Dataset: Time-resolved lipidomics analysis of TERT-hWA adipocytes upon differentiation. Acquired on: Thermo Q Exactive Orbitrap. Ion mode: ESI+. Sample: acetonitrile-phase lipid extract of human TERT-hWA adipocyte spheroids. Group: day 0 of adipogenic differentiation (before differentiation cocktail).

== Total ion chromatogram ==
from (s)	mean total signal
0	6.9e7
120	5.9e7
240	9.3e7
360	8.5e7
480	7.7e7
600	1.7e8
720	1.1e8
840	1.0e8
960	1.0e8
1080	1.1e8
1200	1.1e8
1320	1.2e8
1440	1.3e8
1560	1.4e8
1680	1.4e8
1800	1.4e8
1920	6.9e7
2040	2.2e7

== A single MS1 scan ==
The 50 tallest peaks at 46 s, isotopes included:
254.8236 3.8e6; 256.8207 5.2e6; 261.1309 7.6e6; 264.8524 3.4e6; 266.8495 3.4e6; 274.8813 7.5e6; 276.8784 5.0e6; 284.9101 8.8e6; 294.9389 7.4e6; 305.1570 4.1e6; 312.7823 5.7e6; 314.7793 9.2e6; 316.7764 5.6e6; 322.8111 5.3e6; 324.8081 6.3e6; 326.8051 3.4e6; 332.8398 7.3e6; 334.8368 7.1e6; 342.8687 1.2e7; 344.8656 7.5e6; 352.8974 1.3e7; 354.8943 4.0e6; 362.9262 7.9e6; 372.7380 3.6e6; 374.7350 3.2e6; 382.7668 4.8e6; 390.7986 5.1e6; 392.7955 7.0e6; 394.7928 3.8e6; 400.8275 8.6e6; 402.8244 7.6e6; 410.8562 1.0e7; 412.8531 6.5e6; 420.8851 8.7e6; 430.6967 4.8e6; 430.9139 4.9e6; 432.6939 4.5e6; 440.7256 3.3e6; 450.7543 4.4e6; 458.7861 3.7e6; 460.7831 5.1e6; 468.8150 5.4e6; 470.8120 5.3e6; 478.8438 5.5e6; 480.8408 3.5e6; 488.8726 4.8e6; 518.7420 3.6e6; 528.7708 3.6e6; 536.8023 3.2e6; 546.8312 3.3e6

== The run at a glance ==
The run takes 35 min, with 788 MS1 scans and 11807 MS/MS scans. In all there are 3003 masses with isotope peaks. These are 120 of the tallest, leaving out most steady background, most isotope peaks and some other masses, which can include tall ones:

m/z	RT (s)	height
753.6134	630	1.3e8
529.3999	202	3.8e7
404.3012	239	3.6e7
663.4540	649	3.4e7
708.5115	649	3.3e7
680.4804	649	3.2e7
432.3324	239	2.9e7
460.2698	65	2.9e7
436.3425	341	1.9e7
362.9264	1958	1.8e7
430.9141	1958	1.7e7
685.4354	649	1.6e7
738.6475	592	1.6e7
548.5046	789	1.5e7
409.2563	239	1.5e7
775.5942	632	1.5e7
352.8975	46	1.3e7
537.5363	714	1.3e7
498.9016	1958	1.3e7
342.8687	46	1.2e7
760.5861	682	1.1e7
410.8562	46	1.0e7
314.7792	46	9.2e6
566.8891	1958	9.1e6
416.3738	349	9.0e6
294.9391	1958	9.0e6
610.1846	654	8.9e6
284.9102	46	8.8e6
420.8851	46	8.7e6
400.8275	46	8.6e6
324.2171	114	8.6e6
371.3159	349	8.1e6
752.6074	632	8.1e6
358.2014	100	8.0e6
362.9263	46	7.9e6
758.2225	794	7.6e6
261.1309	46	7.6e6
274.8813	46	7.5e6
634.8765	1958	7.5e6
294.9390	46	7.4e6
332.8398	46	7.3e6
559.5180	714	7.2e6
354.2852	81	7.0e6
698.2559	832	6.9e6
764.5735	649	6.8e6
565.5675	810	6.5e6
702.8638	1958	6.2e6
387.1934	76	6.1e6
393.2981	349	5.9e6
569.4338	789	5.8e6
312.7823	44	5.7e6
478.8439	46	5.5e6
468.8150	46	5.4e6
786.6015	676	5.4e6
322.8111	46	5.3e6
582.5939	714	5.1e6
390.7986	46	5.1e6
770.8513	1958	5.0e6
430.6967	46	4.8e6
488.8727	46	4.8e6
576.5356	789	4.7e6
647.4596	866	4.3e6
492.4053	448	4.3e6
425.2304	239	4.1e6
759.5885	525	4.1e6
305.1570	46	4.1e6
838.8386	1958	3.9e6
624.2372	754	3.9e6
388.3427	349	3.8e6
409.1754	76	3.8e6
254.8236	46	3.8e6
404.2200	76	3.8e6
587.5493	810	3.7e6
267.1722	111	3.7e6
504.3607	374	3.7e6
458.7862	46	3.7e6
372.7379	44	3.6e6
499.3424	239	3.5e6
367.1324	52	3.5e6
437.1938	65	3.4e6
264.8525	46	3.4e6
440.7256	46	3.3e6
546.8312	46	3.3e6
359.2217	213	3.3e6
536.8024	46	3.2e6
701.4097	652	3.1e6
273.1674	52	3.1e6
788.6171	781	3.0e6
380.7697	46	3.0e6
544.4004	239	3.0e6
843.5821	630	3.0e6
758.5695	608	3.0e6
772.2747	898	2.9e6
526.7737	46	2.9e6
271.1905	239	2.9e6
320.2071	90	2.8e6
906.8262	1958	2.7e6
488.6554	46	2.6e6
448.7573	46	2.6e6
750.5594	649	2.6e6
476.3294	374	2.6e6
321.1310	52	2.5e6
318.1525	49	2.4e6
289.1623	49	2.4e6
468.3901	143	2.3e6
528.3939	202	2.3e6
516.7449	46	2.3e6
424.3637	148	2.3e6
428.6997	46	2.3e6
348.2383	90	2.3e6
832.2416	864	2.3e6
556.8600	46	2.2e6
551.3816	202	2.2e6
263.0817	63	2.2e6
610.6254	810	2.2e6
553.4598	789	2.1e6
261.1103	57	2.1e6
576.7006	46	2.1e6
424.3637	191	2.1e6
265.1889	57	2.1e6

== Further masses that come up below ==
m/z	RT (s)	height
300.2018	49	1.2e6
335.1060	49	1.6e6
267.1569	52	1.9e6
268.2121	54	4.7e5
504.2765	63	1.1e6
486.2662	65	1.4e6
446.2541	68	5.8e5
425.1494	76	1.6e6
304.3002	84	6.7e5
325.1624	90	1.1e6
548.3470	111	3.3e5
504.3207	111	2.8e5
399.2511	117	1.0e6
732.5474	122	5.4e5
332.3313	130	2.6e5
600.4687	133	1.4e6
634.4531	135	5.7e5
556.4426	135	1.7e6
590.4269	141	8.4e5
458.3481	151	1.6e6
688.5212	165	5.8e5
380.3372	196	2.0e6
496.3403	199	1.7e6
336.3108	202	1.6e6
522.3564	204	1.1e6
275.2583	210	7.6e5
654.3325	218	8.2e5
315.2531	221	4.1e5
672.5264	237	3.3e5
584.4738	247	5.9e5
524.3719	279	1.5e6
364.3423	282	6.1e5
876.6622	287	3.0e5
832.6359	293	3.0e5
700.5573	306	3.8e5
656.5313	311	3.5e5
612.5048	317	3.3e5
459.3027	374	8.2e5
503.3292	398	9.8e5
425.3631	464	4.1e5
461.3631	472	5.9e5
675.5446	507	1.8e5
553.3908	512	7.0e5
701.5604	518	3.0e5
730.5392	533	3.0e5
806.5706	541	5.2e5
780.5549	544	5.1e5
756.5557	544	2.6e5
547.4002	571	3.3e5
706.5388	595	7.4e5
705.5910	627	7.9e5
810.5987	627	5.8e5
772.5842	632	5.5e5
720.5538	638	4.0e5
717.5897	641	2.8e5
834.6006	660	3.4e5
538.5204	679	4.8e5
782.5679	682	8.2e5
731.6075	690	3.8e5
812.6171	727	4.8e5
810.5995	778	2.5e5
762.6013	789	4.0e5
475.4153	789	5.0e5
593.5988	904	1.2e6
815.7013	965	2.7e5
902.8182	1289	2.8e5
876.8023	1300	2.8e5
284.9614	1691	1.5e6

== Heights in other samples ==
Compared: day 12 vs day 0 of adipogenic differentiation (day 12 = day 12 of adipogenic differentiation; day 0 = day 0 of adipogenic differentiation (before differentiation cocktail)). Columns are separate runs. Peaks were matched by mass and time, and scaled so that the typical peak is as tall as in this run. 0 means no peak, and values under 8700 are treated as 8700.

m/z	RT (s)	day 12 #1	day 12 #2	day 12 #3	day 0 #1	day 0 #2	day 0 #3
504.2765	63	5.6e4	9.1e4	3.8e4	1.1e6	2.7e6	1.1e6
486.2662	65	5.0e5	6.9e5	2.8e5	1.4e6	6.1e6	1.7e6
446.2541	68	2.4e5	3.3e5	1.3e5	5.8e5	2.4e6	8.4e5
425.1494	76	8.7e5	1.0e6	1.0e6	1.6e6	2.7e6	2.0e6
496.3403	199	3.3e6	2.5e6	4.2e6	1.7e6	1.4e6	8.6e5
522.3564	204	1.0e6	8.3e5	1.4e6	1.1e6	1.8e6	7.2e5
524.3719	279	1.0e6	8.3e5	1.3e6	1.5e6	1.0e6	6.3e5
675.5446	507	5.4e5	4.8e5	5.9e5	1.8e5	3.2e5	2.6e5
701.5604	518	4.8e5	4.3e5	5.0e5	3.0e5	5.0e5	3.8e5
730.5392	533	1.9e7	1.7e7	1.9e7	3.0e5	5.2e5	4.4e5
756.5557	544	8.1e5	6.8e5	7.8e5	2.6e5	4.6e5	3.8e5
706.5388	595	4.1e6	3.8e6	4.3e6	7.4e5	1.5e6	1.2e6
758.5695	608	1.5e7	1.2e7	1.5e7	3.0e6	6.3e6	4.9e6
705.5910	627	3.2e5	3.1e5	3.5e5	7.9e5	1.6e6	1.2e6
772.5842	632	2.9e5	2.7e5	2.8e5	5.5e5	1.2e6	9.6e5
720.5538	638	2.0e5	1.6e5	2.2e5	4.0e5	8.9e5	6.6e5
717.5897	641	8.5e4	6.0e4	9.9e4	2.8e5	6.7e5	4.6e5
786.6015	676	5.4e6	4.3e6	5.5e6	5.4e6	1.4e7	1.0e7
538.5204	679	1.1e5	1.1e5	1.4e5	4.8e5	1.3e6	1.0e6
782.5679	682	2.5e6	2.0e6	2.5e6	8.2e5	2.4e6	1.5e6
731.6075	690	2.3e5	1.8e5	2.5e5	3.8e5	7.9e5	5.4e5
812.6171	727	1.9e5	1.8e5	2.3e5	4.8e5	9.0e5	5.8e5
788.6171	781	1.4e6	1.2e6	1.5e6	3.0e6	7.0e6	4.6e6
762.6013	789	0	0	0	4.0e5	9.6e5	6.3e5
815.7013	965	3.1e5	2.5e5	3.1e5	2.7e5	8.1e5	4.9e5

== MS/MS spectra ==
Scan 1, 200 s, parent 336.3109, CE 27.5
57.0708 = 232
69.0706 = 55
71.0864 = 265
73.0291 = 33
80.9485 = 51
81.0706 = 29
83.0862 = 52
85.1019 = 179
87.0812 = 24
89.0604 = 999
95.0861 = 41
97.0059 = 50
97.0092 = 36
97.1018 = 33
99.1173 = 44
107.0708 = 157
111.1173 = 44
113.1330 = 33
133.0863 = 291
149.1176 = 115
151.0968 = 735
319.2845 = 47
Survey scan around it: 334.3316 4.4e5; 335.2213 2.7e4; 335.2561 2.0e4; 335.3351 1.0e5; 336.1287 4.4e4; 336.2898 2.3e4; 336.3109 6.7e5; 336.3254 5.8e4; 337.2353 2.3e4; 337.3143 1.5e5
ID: [M+NH4]+ of C18H38O4; probably Triethylene Glycol Monododecyl Ether, CCCCCCCCCCCCOCCOCCOCCO or a near isomer. Likely class: Organooxygen compounds.
Peaks: 57.0708 = C4H9+; 69.0706 = C5H9+; 71.0864 = C5H11+; 83.0862 = C6H11+; 85.1019 = C6H13+; 95.0861 = C7H11+; 99.1173 = C7H15+; 107.0708 = C4H11O3+; 111.1173 = C8H15+; 149.1176 = C7H17O3+; 151.0968 = C6H15O4+; 319.2845 = C18H39O4+ (NH3 lost)

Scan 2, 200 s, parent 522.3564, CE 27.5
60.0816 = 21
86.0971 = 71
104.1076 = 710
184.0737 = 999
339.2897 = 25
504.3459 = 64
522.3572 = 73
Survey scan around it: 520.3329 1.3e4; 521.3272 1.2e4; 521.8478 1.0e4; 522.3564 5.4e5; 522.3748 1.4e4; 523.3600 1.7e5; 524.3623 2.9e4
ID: Level 3: LPC 18:1 | C26H52NO7P | [M+H]+.
Peaks: 86.0971 = C5H12N+; 104.1076 = C5H14NO+; 184.0737 = C5H15NO4P+; 504.3459 = C26H51NO6P+ (H2O lost); 522.3572 = precursor

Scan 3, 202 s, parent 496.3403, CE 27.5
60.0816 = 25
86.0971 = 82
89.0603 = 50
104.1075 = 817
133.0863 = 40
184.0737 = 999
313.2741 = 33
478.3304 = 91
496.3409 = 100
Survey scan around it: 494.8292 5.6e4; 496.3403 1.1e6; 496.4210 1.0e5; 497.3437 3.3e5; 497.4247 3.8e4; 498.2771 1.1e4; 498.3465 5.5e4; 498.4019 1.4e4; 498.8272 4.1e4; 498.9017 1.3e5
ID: Level 3: LPC 16:0 | C24H50NO7P | [M+H]+.
Peaks: 86.0971 = C5H12N+; 104.1075 = C5H14NO+; 184.0737 = C5H15NO4P+; 478.3304 = C24H49NO6P+ (H2O lost); 496.3409 = precursor

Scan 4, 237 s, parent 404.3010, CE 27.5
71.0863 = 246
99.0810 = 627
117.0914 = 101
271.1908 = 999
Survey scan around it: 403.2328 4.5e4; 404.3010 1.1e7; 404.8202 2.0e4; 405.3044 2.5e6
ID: Tentatively Tricaproin (C6:0), CCCCCC(=O)OCC(COC(=O)CCCCC)OC(=O)CCCCC (C21H38O6, [M+NH4]+).
Peaks: 71.0863 = C5H11+; 99.0810 = C6H11O+; 117.0914 = C6H13O2+; 271.1908 = C15H27O4+
Possible structures for C21H38O6 [M+NH4]+ (probability): Tricaproin (C6:0), CCCCCC(=O)OCC(COC(=O)CCCCC)OC(=O)CCCCC 62%; not listed 38%

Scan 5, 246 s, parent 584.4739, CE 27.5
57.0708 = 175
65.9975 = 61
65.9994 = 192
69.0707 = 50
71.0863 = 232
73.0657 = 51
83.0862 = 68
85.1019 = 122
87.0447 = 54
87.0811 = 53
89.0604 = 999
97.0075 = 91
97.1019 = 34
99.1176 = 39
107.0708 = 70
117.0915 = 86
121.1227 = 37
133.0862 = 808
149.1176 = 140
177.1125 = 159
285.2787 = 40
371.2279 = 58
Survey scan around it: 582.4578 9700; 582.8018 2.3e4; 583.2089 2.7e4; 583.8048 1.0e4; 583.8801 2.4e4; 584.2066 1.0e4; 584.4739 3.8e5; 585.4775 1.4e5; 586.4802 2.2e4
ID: Tentatively CCCCCCCCCCCCCCOCCOCCOCCOCCOCCOCCOCCOCCO or a related isomer (C30H62O9, [M+NH4]+). Likely class: Organooxygen compounds.
Peaks: 57.0708 = C4H9+; 69.0707 = C5H9+; 71.0863 = C5H11+; 73.0657 = C4H9O+; 83.0862 = C6H11+; 85.1019 = C6H13+; 87.0447 = C4H7O2+; 87.0811 = C5H11O+; 89.0604 = C4H9O2+; 107.0708 = C4H11O3+; 117.0915 = C6H13O2+; 133.0862 = C6H13O3+; 149.1176 = C7H17O3+; 177.1125 = C8H17O4+; 285.2787 = C18H37O2+; 371.2279 = C16H35O9+

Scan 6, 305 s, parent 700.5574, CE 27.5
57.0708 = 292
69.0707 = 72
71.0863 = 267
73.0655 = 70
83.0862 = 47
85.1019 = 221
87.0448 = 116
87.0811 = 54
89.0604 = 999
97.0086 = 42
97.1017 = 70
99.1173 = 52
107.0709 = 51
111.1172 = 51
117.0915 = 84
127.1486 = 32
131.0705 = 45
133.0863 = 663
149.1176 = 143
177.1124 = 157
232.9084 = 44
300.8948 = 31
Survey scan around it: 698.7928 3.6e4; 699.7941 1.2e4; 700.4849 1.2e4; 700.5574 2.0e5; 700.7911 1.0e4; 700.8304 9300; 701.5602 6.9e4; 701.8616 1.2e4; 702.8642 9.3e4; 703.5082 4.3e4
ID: Tentatively CCCCCCCCCCCCCCCCOCCOCCOCCOCCOCCOCCOCCOCCOCCOCCO or a related isomer (C36H74O11, [M+NH4]+). Likely class: Organooxygen compounds.
Peaks: 57.0708 = C4H9+; 69.0707 = C5H9+; 71.0863 = C5H11+; 73.0655 = C4H9O+; 83.0862 = C6H11+; 85.1019 = C6H13+; 87.0448 = C4H7O2+; 87.0811 = C5H11O+; 89.0604 = C4H9O2+; 97.1017 = C7H13+; 99.1173 = C7H15+; 107.0709 = C4H11O3+; 111.1172 = C8H15+; 117.0915 = C6H13O2+; 131.0705 = C6H11O3+; 133.0863 = C6H13O3+; 149.1176 = C7H17O3+; 177.1124 = C8H17O4+
Possible structures for C36H74O11 [M+NH4]+ (probability): CCCCCCCCCCCCCCCCOCCOCCOCCOCCOCCOCCOCCOCCOCCOCCO 40%; not listed 60%

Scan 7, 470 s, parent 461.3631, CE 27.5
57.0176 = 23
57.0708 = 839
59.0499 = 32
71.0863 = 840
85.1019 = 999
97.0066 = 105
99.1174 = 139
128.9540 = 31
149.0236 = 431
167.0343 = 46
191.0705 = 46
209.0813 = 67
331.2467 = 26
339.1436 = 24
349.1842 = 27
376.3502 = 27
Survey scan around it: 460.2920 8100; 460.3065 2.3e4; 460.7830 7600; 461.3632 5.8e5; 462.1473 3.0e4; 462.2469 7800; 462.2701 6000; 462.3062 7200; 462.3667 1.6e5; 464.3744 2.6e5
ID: Tentatively CC(C)CCCCCCCCOC(=O)c1ccccc1C(=O)OCCCCCCCC(C)C or a related isomer (C29H48O4, [M+H]+). Likely class: Benzene and substituted derivatives.
Peaks: 57.0708 = C4H9+; 71.0863 = C5H11+; 85.1019 = C6H13+; 99.1174 = C7H15+; 149.0236 = C8H5O3+; 167.0343 = C8H7O4+; 191.0705 = C11H11O3+; 209.0813 = C11H13O4+
Possible structures for C29H48O4 [M+H]+ (probability): CC(C)CCCCCCCCOC(=O)c1ccccc1C(=O)OCCCCCCCC(C)C 16%; 1-O-decyl 2-O-undecyl benzene-1,2-dicarboxylate, CCCCCCCCCCCOC(=O)c1ccccc1C(=O)OCCCCCCCCCC 8%; CC(C)CCCCCCCCCCOC(=O)c1ccccc1C(=O)OCCCCCC(C)C 5%; 1-O-decyl 2-O-(9-methyldecyl) benzene-1,2-dicarboxylate, CCCCCCCCCCOC(=O)c1ccccc1C(=O)OCCCCCCCCC(C)C 4%; 2-O-(8-methylnonyl) 1-O-undecyl benzene-1,2-dicarboxylate, CCCCCCCCCCCOC(=O)c1ccccc1C(=O)OCCCCCCCC(C)C 3%; not listed 64%

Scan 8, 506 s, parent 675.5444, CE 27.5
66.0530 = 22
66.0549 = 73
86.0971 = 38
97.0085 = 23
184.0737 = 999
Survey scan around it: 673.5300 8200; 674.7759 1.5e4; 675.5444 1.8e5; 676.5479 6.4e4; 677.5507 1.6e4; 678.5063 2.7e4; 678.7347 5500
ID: SM 32:1;O2, C37H75N2O6P, [M+H]+; sphingomyelin by its class-specific fragments.
Peaks: 184.0737 = C5H15NO4P+

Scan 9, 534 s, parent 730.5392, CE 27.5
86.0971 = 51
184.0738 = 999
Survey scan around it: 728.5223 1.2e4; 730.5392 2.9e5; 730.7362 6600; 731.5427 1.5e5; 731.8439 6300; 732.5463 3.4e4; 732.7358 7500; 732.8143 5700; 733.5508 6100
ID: Level 3: PC 32:2 | C40H76NO8P | [M+H]+. Sum composition; the individual chains are not resolved.
Peaks: 86.0971 = C5H12N+; 184.0738 = C5H15NO4P+

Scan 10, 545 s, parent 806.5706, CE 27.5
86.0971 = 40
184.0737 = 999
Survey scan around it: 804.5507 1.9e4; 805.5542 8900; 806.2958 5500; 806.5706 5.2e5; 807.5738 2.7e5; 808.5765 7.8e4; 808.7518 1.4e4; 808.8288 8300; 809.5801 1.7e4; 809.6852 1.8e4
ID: [M+H]+ of PC 38:6, C46H80NO8P.
Peaks: 184.0737 = C5H15NO4P+

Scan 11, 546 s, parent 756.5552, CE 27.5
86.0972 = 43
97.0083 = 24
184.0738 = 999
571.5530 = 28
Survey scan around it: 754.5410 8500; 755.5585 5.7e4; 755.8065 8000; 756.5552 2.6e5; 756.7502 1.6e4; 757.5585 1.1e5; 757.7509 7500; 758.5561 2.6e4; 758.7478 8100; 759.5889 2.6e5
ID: Fragments are those of a phosphatidylcholine. Mass fits PC 34:3, C42H78NO8P, as [M+H]+. Sum composition; the individual chains are not resolved.
Peaks: 86.0972 = C5H12N+; 184.0738 = C5H15NO4P+

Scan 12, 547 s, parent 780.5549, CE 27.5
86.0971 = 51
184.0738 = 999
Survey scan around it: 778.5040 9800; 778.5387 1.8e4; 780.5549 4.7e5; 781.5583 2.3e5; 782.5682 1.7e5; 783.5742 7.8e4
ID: Fragments are those of a phosphatidylcholine. Mass fits PC 36:5, C44H78NO8P, as [M+H]+.
Peaks: 86.0971 = C5H12N+; 184.0738 = C5H15NO4P+

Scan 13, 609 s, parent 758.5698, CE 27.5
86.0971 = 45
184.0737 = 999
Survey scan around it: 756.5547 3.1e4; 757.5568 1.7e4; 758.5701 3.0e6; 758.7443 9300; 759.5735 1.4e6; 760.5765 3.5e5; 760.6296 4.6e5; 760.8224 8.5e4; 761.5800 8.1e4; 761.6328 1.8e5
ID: [M+H]+ of PC 34:2, C42H80NO8P.
Peaks: 86.0971 = C5H12N+; 184.0737 = C5H15NO4P+

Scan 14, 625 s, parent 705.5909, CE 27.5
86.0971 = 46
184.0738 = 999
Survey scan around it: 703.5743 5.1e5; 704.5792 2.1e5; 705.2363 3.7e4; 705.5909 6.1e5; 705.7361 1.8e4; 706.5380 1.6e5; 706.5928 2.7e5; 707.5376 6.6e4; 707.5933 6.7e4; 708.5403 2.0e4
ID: Level 3: SM 34:0;O2 | C39H81N2O6P | [M+H]+. Only the total of carbons and double bonds is known.
Peaks: 86.0971 = C5H12N+; 184.0738 = C5H15NO4P+

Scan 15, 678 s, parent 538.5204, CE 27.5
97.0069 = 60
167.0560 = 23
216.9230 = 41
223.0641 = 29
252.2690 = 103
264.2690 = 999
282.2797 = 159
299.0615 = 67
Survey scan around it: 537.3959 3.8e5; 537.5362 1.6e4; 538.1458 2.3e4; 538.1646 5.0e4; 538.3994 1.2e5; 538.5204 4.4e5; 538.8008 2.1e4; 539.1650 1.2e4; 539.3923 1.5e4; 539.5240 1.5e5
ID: Fragments are those of a ceramide. Mass fits Cer 18:1;O2/16:0, C34H67NO3, as [M+H]+.
Peaks: 252.2690 = C17H34N+; 264.2690 = C18H34N+; 282.2797 = C18H36NO+

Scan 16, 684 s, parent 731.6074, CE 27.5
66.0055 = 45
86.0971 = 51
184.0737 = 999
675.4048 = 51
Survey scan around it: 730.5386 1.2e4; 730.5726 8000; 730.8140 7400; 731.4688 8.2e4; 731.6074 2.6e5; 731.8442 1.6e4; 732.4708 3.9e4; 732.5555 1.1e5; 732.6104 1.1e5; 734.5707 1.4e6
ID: [M+H]+ of SM 36:1;O2, C41H83N2O6P (rule-based lipid annotation).
Peaks: 86.0971 = C5H12N+; 184.0737 = C5H15NO4P+

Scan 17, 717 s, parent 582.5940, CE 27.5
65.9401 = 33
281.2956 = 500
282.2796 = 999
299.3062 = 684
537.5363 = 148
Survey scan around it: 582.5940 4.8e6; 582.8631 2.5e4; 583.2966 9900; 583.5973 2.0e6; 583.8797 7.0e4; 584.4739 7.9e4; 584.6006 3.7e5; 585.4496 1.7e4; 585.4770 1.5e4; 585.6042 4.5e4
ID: Tentatively N-[2-(hexadecanoylamino)ethyl]octadecanamide, CCCCCCCCCCCCCCCCCC(=O)NCCNC(=O)CCCCCCCCCCCCCCC or a related isomer (C36H72N2O2, [M+NH4]+).
Peaks: 281.2956 = C18H37N2+; 282.2796 = C18H36NO+; 299.3062 = C18H39N2O+; 537.5363 = C34H69N2O2+ (C2H7N lost)

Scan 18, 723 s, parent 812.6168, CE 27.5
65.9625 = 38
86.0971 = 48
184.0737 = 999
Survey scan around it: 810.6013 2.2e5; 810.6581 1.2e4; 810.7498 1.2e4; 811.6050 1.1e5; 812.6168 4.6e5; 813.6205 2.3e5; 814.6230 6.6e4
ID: PC 38:3, C46H86NO8P, [M+H]+; phosphatidylcholine by its class-specific fragments. Only the total of carbons and double bonds is known.
Peaks: 86.0971 = C5H12N+; 184.0737 = C5H15NO4P+

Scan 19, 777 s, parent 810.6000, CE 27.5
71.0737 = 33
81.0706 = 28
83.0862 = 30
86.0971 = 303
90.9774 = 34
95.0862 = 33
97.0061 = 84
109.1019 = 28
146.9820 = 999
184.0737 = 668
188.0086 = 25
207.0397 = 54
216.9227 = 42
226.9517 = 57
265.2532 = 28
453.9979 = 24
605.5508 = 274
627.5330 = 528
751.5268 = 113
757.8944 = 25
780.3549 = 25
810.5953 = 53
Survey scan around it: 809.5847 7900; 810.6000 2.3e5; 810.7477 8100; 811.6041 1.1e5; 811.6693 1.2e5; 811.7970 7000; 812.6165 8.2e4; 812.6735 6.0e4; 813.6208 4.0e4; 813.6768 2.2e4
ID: [M+Na]+ of PC 36:1, C44H86NO8P. Another ion of the same compound would help confirm this.
Peaks: 86.0971 = C5H12N+; 146.9820 = C2H5NaO4P+; 207.0397 = C5H13NaO5P+; 627.5330 = C39H72NaO4+; 751.5268 = C41H77NaO8P+ (C3H9N lost); 810.5953 = precursor

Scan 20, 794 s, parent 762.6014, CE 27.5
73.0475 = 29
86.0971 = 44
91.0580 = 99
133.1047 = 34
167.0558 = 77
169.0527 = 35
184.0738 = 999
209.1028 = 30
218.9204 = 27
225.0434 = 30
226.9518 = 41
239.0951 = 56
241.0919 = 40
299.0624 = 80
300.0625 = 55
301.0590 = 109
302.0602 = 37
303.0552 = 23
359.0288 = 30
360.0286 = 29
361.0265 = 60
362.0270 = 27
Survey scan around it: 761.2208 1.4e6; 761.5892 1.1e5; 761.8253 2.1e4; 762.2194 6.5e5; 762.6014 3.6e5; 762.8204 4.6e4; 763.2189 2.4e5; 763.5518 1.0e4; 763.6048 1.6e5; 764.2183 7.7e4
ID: [M+H]+ of PC 34:0, C42H84NO8P.
Peaks: 86.0971 = C5H12N+; 184.0738 = C5H15NO4P+

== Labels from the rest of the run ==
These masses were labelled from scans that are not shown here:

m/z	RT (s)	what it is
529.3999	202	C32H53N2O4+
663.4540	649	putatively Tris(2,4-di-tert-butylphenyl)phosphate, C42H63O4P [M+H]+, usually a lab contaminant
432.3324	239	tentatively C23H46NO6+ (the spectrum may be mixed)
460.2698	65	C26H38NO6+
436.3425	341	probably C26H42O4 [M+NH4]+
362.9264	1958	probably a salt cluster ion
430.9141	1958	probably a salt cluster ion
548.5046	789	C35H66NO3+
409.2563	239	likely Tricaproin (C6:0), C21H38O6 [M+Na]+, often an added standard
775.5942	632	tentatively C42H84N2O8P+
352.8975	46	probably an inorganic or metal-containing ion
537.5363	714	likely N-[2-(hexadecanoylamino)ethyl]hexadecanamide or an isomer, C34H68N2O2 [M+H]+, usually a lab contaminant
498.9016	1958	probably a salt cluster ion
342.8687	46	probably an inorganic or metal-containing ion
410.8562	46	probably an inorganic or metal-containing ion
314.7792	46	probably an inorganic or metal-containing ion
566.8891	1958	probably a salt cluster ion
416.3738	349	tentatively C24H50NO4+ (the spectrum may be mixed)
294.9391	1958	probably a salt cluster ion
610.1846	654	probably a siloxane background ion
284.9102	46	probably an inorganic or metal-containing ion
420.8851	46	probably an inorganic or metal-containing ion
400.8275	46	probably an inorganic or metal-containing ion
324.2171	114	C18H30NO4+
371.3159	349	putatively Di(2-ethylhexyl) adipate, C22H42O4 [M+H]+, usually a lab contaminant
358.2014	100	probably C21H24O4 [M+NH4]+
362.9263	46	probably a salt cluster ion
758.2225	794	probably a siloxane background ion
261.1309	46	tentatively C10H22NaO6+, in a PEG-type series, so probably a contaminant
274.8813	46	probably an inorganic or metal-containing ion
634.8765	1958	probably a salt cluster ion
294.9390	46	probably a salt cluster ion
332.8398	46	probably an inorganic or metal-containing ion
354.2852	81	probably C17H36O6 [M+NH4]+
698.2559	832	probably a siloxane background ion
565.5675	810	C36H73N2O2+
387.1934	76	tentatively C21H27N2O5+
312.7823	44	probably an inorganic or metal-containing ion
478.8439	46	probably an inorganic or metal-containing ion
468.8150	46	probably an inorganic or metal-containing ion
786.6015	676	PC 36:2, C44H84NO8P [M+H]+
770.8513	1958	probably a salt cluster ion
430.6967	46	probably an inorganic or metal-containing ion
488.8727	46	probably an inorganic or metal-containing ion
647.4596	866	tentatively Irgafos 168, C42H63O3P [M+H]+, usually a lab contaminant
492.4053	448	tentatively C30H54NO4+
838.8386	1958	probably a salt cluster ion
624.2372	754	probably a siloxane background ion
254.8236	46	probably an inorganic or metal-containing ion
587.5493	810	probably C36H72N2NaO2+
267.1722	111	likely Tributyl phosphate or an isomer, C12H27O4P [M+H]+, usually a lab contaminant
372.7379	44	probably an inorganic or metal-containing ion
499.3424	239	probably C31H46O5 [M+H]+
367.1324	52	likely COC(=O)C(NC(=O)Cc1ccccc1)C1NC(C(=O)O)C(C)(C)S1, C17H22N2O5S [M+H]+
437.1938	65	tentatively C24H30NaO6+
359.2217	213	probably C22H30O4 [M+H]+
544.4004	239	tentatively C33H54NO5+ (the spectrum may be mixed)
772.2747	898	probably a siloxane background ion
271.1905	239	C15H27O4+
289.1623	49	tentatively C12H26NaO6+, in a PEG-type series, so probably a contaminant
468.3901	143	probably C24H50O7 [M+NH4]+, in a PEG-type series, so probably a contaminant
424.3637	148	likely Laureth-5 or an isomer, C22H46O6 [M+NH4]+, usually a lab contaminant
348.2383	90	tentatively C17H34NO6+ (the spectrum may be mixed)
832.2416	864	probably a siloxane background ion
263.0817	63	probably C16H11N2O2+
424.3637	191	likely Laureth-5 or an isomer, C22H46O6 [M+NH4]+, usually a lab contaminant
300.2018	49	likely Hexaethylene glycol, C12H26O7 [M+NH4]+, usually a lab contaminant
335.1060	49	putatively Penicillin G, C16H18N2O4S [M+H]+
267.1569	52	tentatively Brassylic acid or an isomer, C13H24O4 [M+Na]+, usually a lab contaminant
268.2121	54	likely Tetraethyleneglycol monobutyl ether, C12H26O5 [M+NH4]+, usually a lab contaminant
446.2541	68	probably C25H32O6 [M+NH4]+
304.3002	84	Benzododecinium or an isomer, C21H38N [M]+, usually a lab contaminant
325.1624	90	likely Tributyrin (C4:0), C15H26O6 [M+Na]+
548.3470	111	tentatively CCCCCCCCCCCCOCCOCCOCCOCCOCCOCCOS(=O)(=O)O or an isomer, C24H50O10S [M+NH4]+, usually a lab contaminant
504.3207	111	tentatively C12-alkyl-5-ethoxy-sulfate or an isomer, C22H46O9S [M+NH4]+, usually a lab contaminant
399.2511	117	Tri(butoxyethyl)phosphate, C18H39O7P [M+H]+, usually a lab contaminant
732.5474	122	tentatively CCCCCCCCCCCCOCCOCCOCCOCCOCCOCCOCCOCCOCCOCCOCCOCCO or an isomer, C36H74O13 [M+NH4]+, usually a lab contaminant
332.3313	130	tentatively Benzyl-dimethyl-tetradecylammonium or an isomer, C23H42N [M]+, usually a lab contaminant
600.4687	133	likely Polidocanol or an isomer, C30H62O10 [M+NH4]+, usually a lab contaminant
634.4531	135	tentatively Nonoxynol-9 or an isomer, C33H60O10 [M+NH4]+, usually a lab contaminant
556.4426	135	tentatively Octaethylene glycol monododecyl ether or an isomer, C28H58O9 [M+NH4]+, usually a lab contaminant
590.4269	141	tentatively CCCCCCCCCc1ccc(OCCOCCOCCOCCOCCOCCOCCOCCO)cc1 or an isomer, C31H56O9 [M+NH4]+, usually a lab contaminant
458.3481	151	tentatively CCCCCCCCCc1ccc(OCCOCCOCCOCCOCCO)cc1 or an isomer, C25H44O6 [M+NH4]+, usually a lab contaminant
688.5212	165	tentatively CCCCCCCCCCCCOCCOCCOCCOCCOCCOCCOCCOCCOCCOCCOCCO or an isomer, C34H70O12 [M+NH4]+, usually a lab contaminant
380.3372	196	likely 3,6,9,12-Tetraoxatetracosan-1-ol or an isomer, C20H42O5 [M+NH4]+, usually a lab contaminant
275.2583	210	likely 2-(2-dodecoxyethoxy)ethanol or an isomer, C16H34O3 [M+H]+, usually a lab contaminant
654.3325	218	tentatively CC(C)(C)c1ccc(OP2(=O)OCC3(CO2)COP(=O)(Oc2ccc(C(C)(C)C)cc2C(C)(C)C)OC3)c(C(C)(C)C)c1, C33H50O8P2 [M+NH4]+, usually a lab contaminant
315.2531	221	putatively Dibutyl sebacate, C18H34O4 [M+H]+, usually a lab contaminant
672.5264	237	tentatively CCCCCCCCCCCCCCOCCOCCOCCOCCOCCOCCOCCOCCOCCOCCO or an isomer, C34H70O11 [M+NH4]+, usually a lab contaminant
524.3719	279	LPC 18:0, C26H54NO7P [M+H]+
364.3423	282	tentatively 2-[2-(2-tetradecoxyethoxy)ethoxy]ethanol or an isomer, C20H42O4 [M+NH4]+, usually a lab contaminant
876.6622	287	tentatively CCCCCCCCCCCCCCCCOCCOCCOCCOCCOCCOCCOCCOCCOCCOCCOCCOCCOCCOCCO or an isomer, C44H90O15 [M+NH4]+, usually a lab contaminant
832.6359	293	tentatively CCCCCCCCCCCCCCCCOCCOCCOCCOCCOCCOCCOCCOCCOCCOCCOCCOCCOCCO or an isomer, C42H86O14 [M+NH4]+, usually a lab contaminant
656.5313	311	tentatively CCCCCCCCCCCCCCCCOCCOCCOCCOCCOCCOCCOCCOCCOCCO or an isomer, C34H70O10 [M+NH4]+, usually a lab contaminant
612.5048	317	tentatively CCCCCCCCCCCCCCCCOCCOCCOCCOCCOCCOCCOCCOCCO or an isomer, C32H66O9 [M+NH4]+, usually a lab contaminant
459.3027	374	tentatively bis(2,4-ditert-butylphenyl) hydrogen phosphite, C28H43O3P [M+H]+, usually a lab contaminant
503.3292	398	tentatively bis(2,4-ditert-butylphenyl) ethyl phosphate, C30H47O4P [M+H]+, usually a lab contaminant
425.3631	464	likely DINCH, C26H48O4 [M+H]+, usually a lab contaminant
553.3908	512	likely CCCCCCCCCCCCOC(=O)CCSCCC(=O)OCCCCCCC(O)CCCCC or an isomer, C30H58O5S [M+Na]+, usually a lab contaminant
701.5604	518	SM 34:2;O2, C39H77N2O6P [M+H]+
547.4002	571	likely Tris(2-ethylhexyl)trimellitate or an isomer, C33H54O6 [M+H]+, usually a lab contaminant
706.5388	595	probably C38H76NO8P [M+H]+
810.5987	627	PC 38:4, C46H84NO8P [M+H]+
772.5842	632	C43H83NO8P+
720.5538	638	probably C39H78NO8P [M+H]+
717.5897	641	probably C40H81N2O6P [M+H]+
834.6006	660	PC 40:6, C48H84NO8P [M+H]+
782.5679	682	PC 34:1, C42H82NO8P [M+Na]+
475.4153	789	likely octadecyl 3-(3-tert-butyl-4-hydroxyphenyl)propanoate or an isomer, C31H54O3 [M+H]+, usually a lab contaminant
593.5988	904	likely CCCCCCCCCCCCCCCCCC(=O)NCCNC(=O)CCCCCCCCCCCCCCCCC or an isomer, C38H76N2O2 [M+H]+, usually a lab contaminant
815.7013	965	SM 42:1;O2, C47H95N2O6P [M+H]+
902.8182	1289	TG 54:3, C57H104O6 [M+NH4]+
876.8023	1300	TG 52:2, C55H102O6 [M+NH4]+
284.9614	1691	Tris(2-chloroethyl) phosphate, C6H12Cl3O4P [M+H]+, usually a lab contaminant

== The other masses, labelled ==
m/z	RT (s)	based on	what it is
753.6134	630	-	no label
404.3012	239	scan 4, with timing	probably [M+NH4]+ of the molecule that gives 409.2563 (likely Tricaproin (C6:0)), often an added standard
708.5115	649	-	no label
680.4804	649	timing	probably [M+NH4]+ of the molecule that gives 663.4540 (putatively Tris(2,4-di-tert-butylphenyl)phosphate), usually a lab contaminant
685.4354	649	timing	probably [M+Na]+ of the molecule that gives 663.4540 (putatively Tris(2,4-di-tert-butylphenyl)phosphate), usually a lab contaminant
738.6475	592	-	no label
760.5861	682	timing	probably [M+H]+ of the molecule that gives 782.5679 (PC 34:1)
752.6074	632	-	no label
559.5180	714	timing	probably [M+Na]+ of the molecule that gives 537.5363 (likely N-[2-(hexadecanoylamino)ethyl]hexadecanamide or an isomer), usually a lab contaminant
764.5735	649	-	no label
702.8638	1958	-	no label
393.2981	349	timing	probably [M+Na]+ of the molecule that gives 371.3159 (putatively Di(2-ethylhexyl) adipate), usually a lab contaminant
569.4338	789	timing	probably [M+K]+ of the molecule that gives 548.5046 (C35H62O3)
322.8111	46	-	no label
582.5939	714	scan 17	tentatively N-[2-(hexadecanoylamino)ethyl]octadecanamide or an isomer, C36H72N2O2 [M+NH4]+, usually a lab contaminant
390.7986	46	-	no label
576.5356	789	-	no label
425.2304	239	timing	probably [M+K]+ of the molecule that gives 409.2563 (likely Tricaproin (C6:0)), often an added standard
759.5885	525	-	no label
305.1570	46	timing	probably [M+Na]+ of the molecule that gives 300.2018 (likely Hexaethylene glycol), usually a lab contaminant
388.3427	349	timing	probably [M+NH4]+ of the molecule that gives 371.3159 (putatively Di(2-ethylhexyl) adipate), usually a lab contaminant
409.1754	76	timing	probably [M+Na]+ of the molecule that gives 387.1934 (tentatively C21H26N2O5)
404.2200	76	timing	probably [M+NH4]+ of the molecule that gives 387.1934 (tentatively C21H26N2O5)
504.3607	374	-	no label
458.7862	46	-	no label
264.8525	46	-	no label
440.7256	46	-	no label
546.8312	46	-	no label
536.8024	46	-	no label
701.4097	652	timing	probably [M+K]+ of the molecule that gives 663.4540 (putatively Tris(2,4-di-tert-butylphenyl)phosphate), usually a lab contaminant
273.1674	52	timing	probably [M+Na]+ of the molecule that gives 268.2121 (likely Tetraethyleneglycol monobutyl ether), usually a lab contaminant
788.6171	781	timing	probably [M+H]+ of the molecule that gives 810.5995 (likely PC 36:1)
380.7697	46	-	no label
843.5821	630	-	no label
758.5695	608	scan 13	PC 34:2, C42H80NO8P [M+H]+
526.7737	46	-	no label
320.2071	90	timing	probably [M+NH4]+ of the molecule that gives 325.1624 (likely Tributyrin (C4:0))
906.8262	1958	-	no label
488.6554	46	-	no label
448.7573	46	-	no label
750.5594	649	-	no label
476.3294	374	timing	probably [M+NH4]+ of the molecule that gives 459.3027 (C28H43O3P), usually a lab contaminant
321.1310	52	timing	probably [M+K]+ of the molecule that gives 300.2018 (likely Hexaethylene glycol), usually a lab contaminant
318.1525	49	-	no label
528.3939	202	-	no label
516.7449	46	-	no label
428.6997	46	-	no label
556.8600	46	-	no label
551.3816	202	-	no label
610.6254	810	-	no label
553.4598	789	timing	probably [M+Na]+ of the molecule that gives 548.5046 (C35H62O3)
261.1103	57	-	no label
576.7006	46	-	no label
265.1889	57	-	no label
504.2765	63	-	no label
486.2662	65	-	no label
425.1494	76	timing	probably [M+K]+ of the molecule that gives 387.1934 (tentatively C21H26N2O5)
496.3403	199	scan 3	LPC 16:0, C24H50NO7P [M+H]+
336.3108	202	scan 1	likely Triethylene Glycol Monododecyl Ether or an isomer, C18H38O4 [M+NH4]+, usually a lab contaminant
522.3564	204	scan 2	LPC 18:1, C26H52NO7P [M+H]+
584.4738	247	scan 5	tentatively CCCCCCCCCCCCCCOCCOCCOCCOCCOCCOCCOCCOCCO or an isomer, C30H62O9 [M+NH4]+, usually a lab contaminant
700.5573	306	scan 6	tentatively CCCCCCCCCCCCCCCCOCCOCCOCCOCCOCCOCCOCCOCCOCCOCCO or an isomer, C36H74O11 [M+NH4]+, usually a lab contaminant
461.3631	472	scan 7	tentatively CC(C)CCCCCCCCOC(=O)c1ccccc1C(=O)OCCCCCCCC(C)C or an isomer, C29H48O4 [M+H]+, usually a lab contaminant
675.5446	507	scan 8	SM 32:1;O2, C37H75N2O6P [M+H]+
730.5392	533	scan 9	PC 32:2, C40H76NO8P [M+H]+
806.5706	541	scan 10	PC 38:6, C46H80NO8P [M+H]+
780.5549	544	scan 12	PC 36:5, C44H78NO8P [M+H]+
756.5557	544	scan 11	PC 34:3, C42H78NO8P [M+H]+
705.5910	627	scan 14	SM 34:0;O2, C39H81N2O6P [M+H]+
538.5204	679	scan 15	Cer 18:1;O2/16:0, C34H67NO3 [M+H]+
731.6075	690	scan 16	SM 36:1;O2, C41H83N2O6P [M+H]+
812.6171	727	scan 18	PC 38:3, C46H86NO8P [M+H]+
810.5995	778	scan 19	likely PC 36:1, C44H86NO8P [M+Na]+
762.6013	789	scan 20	PC 34:0, C42H84NO8P [M+H]+

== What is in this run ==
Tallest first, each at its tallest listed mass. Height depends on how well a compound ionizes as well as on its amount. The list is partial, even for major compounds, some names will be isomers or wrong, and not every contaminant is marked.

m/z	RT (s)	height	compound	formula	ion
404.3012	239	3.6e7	likely Tricaproin (C6:0), often an added standard	C21H38O6	probably [M+NH4]+
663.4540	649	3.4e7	putatively Tris(2,4-di-tert-butylphenyl)phosphate, usually a lab contaminant	C42H63O4P	[M+H]+
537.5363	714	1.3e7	likely N-[2-(hexadecanoylamino)ethyl]hexadecanamide or an isomer, usually a lab contaminant	C34H68N2O2	[M+H]+
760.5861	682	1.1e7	PC 34:1	C42H82NO8P	probably [M+H]+
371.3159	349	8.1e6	putatively Di(2-ethylhexyl) adipate, usually a lab contaminant	C22H42O4	[M+H]+
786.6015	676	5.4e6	PC 36:2	C44H84NO8P	[M+H]+
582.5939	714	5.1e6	tentatively N-[2-(hexadecanoylamino)ethyl]octadecanamide or an isomer, usually a lab contaminant	C36H72N2O2	[M+NH4]+
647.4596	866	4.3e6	tentatively Irgafos 168, usually a lab contaminant	C42H63O3P	[M+H]+
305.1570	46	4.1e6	likely Hexaethylene glycol, usually a lab contaminant	C12H26O7	probably [M+Na]+
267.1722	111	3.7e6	likely Tributyl phosphate or an isomer, usually a lab contaminant	C12H27O4P	[M+H]+
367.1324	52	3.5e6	likely COC(=O)C(NC(=O)Cc1ccccc1)C1NC(C(=O)O)C(C)(C)S1	C17H22N2O5S	[M+H]+
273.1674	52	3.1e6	likely Tetraethyleneglycol monobutyl ether, usually a lab contaminant	C12H26O5	probably [M+Na]+
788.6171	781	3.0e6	likely PC 36:1	C44H86NO8P	probably [M+H]+
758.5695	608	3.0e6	PC 34:2	C42H80NO8P	[M+H]+
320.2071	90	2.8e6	likely Tributyrin (C4:0)	C15H26O6	probably [M+NH4]+
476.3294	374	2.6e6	tentatively bis(2,4-ditert-butylphenyl) hydrogen phosphite, usually a lab contaminant	C28H43O3P	probably [M+NH4]+
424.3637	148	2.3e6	likely Laureth-5 or an isomer, usually a lab contaminant	C22H46O6	[M+NH4]+
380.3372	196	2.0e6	likely 3,6,9,12-Tetraoxatetracosan-1-ol or an isomer, usually a lab contaminant	C20H42O5	[M+NH4]+
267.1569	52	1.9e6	tentatively Brassylic acid or an isomer, usually a lab contaminant	C13H24O4	[M+Na]+
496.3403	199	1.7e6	LPC 16:0	C24H50NO7P	[M+H]+
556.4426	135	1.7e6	tentatively Octaethylene glycol monododecyl ether or an isomer, usually a lab contaminant	C28H58O9	[M+NH4]+
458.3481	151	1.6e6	tentatively CCCCCCCCCc1ccc(OCCOCCOCCOCCOCCO)cc1 or an isomer, usually a lab contaminant	C25H44O6	[M+NH4]+
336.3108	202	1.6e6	likely Triethylene Glycol Monododecyl Ether or an isomer, usually a lab contaminant	C18H38O4	[M+NH4]+
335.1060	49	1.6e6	putatively Penicillin G	C16H18N2O4S	[M+H]+
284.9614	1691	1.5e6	Tris(2-chloroethyl) phosphate, usually a lab contaminant	C6H12Cl3O4P	[M+H]+
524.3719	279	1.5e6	LPC 18:0	C26H54NO7P	[M+H]+
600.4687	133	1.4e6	likely Polidocanol or an isomer, usually a lab contaminant	C30H62O10	[M+NH4]+
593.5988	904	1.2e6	likely CCCCCCCCCCCCCCCCCC(=O)NCCNC(=O)CCCCCCCCCCCCCCCCC or an isomer, usually a lab contaminant	C38H76N2O2	[M+H]+
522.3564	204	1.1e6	LPC 18:1	C26H52NO7P	[M+H]+
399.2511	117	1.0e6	Tri(butoxyethyl)phosphate, usually a lab contaminant	C18H39O7P	[M+H]+
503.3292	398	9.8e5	tentatively bis(2,4-ditert-butylphenyl) ethyl phosphate, usually a lab contaminant	C30H47O4P	[M+H]+
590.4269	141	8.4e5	tentatively CCCCCCCCCc1ccc(OCCOCCOCCOCCOCCOCCOCCOCCO)cc1 or an isomer, usually a lab contaminant	C31H56O9	[M+NH4]+
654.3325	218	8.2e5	tentatively CC(C)(C)c1ccc(OP2(=O)OCC3(CO2)COP(=O)(Oc2ccc(C(C)(C)C)cc2C(C)(C)C)OC3)c(C(C)(C)C)c1, usually a lab contaminant	C33H50O8P2	[M+NH4]+
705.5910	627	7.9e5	SM 34:0;O2	C39H81N2O6P	[M+H]+
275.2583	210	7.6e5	likely 2-(2-dodecoxyethoxy)ethanol or an isomer, usually a lab contaminant	C16H34O3	[M+H]+
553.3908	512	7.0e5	likely CCCCCCCCCCCCOC(=O)CCSCCC(=O)OCCCCCCC(O)CCCCC or an isomer, usually a lab contaminant	C30H58O5S	[M+Na]+
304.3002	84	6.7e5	Benzododecinium or an isomer, usually a lab contaminant	C21H38N	[M]+
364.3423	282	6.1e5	tentatively 2-[2-(2-tetradecoxyethoxy)ethoxy]ethanol or an isomer, usually a lab contaminant	C20H42O4	[M+NH4]+
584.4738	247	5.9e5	tentatively CCCCCCCCCCCCCCOCCOCCOCCOCCOCCOCCOCCOCCO or an isomer, usually a lab contaminant	C30H62O9	[M+NH4]+
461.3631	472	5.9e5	tentatively CC(C)CCCCCCCCOC(=O)c1ccccc1C(=O)OCCCCCCCC(C)C or an isomer, usually a lab contaminant	C29H48O4	[M+H]+
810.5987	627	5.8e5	PC 38:4	C46H84NO8P	[M+H]+
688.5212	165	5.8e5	tentatively CCCCCCCCCCCCOCCOCCOCCOCCOCCOCCOCCOCCOCCOCCOCCO or an isomer, usually a lab contaminant	C34H70O12	[M+NH4]+
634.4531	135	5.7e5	tentatively Nonoxynol-9 or an isomer, usually a lab contaminant	C33H60O10	[M+NH4]+
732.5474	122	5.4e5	tentatively CCCCCCCCCCCCOCCOCCOCCOCCOCCOCCOCCOCCOCCOCCOCCOCCO or an isomer, usually a lab contaminant	C36H74O13	[M+NH4]+
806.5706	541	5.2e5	PC 38:6	C46H80NO8P	[M+H]+
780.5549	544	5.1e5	PC 36:5	C44H78NO8P	[M+H]+
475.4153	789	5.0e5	likely octadecyl 3-(3-tert-butyl-4-hydroxyphenyl)propanoate or an isomer, usually a lab contaminant	C31H54O3	[M+H]+
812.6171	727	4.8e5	PC 38:3	C46H86NO8P	[M+H]+
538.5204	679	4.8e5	Cer 18:1;O2/16:0	C34H67NO3	[M+H]+
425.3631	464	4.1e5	likely DINCH, usually a lab contaminant	C26H48O4	[M+H]+
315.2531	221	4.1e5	putatively Dibutyl sebacate, usually a lab contaminant	C18H34O4	[M+H]+
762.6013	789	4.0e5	PC 34:0	C42H84NO8P	[M+H]+
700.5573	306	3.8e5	tentatively CCCCCCCCCCCCCCCCOCCOCCOCCOCCOCCOCCOCCOCCOCCOCCO or an isomer, usually a lab contaminant	C36H74O11	[M+NH4]+
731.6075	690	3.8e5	SM 36:1;O2	C41H83N2O6P	[M+H]+
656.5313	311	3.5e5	tentatively CCCCCCCCCCCCCCCCOCCOCCOCCOCCOCCOCCOCCOCCOCCO or an isomer, usually a lab contaminant	C34H70O10	[M+NH4]+
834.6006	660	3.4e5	PC 40:6	C48H84NO8P	[M+H]+
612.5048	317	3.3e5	tentatively CCCCCCCCCCCCCCCCOCCOCCOCCOCCOCCOCCOCCOCCO or an isomer, usually a lab contaminant	C32H66O9	[M+NH4]+
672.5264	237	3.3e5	tentatively CCCCCCCCCCCCCCOCCOCCOCCOCCOCCOCCOCCOCCOCCOCCO or an isomer, usually a lab contaminant	C34H70O11	[M+NH4]+
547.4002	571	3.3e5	likely Tris(2-ethylhexyl)trimellitate or an isomer, usually a lab contaminant	C33H54O6	[M+H]+
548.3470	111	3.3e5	tentatively CCCCCCCCCCCCOCCOCCOCCOCCOCCOCCOS(=O)(=O)O or an isomer, usually a lab contaminant	C24H50O10S	[M+NH4]+
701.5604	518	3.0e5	SM 34:2;O2	C39H77N2O6P	[M+H]+
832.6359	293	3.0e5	tentatively CCCCCCCCCCCCCCCCOCCOCCOCCOCCOCCOCCOCCOCCOCCOCCOCCOCCOCCO or an isomer, usually a lab contaminant	C42H86O14	[M+NH4]+
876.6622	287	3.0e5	tentatively CCCCCCCCCCCCCCCCOCCOCCOCCOCCOCCOCCOCCOCCOCCOCCOCCOCCOCCOCCO or an isomer, usually a lab contaminant	C44H90O15	[M+NH4]+
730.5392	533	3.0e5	PC 32:2	C40H76NO8P	[M+H]+
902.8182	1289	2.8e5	TG 54:3	C57H104O6	[M+NH4]+
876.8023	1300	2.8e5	TG 52:2	C55H102O6	[M+NH4]+
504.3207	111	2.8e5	tentatively C12-alkyl-5-ethoxy-sulfate or an isomer, usually a lab contaminant	C22H46O9S	[M+NH4]+
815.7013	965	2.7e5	SM 42:1;O2	C47H95N2O6P	[M+H]+
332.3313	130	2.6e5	tentatively Benzyl-dimethyl-tetradecylammonium or an isomer, usually a lab contaminant	C23H42N	[M]+
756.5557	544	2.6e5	PC 34:3	C42H78NO8P	[M+H]+

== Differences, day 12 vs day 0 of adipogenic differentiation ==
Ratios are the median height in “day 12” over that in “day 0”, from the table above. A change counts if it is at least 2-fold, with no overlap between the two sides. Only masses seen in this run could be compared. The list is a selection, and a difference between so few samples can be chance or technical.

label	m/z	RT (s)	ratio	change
PC 32:2, C40H76NO8P [M+H]+	730.5392	533	43	higher in day 12
probably C38H76NO8P [M+H]+	706.5388	595	3.4	higher in day 12
PC 34:2, C42H80NO8P [M+H]+	758.5695	608	3.1	higher in day 12
LPC 16:0, C24H50NO7P [M+H]+	496.3403	199	2.4	higher in day 12
SM 32:1;O2, C37H75N2O6P [M+H]+	675.5446	507	2.1	higher in day 12
PC 34:3, C42H78NO8P [M+H]+	756.5557	544	2.1	higher in day 12
PC 34:1, C42H82NO8P [M+Na]+	782.5679	682	1.7	no clear change
SM 34:2;O2, C39H77N2O6P [M+H]+	701.5604	518	1.3	no clear change
LPC 18:0, C26H54NO7P [M+H]+	524.3719	279	1	no clear change
LPC 18:1, C26H52NO7P [M+H]+	522.3564	204	0.91	no clear change
SM 42:1;O2, C47H95N2O6P [M+H]+	815.7013	965	0.63	no clear change
PC 36:2, C44H84NO8P [M+H]+	786.6015	676	0.54	no clear change
probably [M+K]+ of the molecule that gives 387.1934 (tentatively C21H26N2O5)	425.1494	76	0.5	lower in day 12
SM 36:1;O2, C41H83N2O6P [M+H]+	731.6075	690	0.43	lower in day 12
PC 38:3, C46H86NO8P [M+H]+	812.6171	727	0.33	lower in day 12
probably [M+H]+ of the molecule that gives 810.5995 (likely PC 36:1)	788.6171	781	0.3	lower in day 12
probably C39H78NO8P [M+H]+	720.5538	638	0.3	lower in day 12
no label	486.2662	65	0.29	lower in day 12
C43H83NO8P+	772.5842	632	0.29	lower in day 12
probably C25H32O6 [M+NH4]+	446.2541	68	0.29	lower in day 12
SM 34:0;O2, C39H81N2O6P [M+H]+	705.5910	627	0.27	lower in day 12
probably C40H81N2O6P [M+H]+	717.5897	641	0.18	lower in day 12
Cer 18:1;O2/16:0, C34H67NO3 [M+H]+	538.5204	679	0.11	lower in day 12
no label	504.2765	63	0.051	lower in day 12
PC 34:0, C42H84NO8P [M+H]+	762.6013	789	under 0.014	lower in day 12, where it was not detected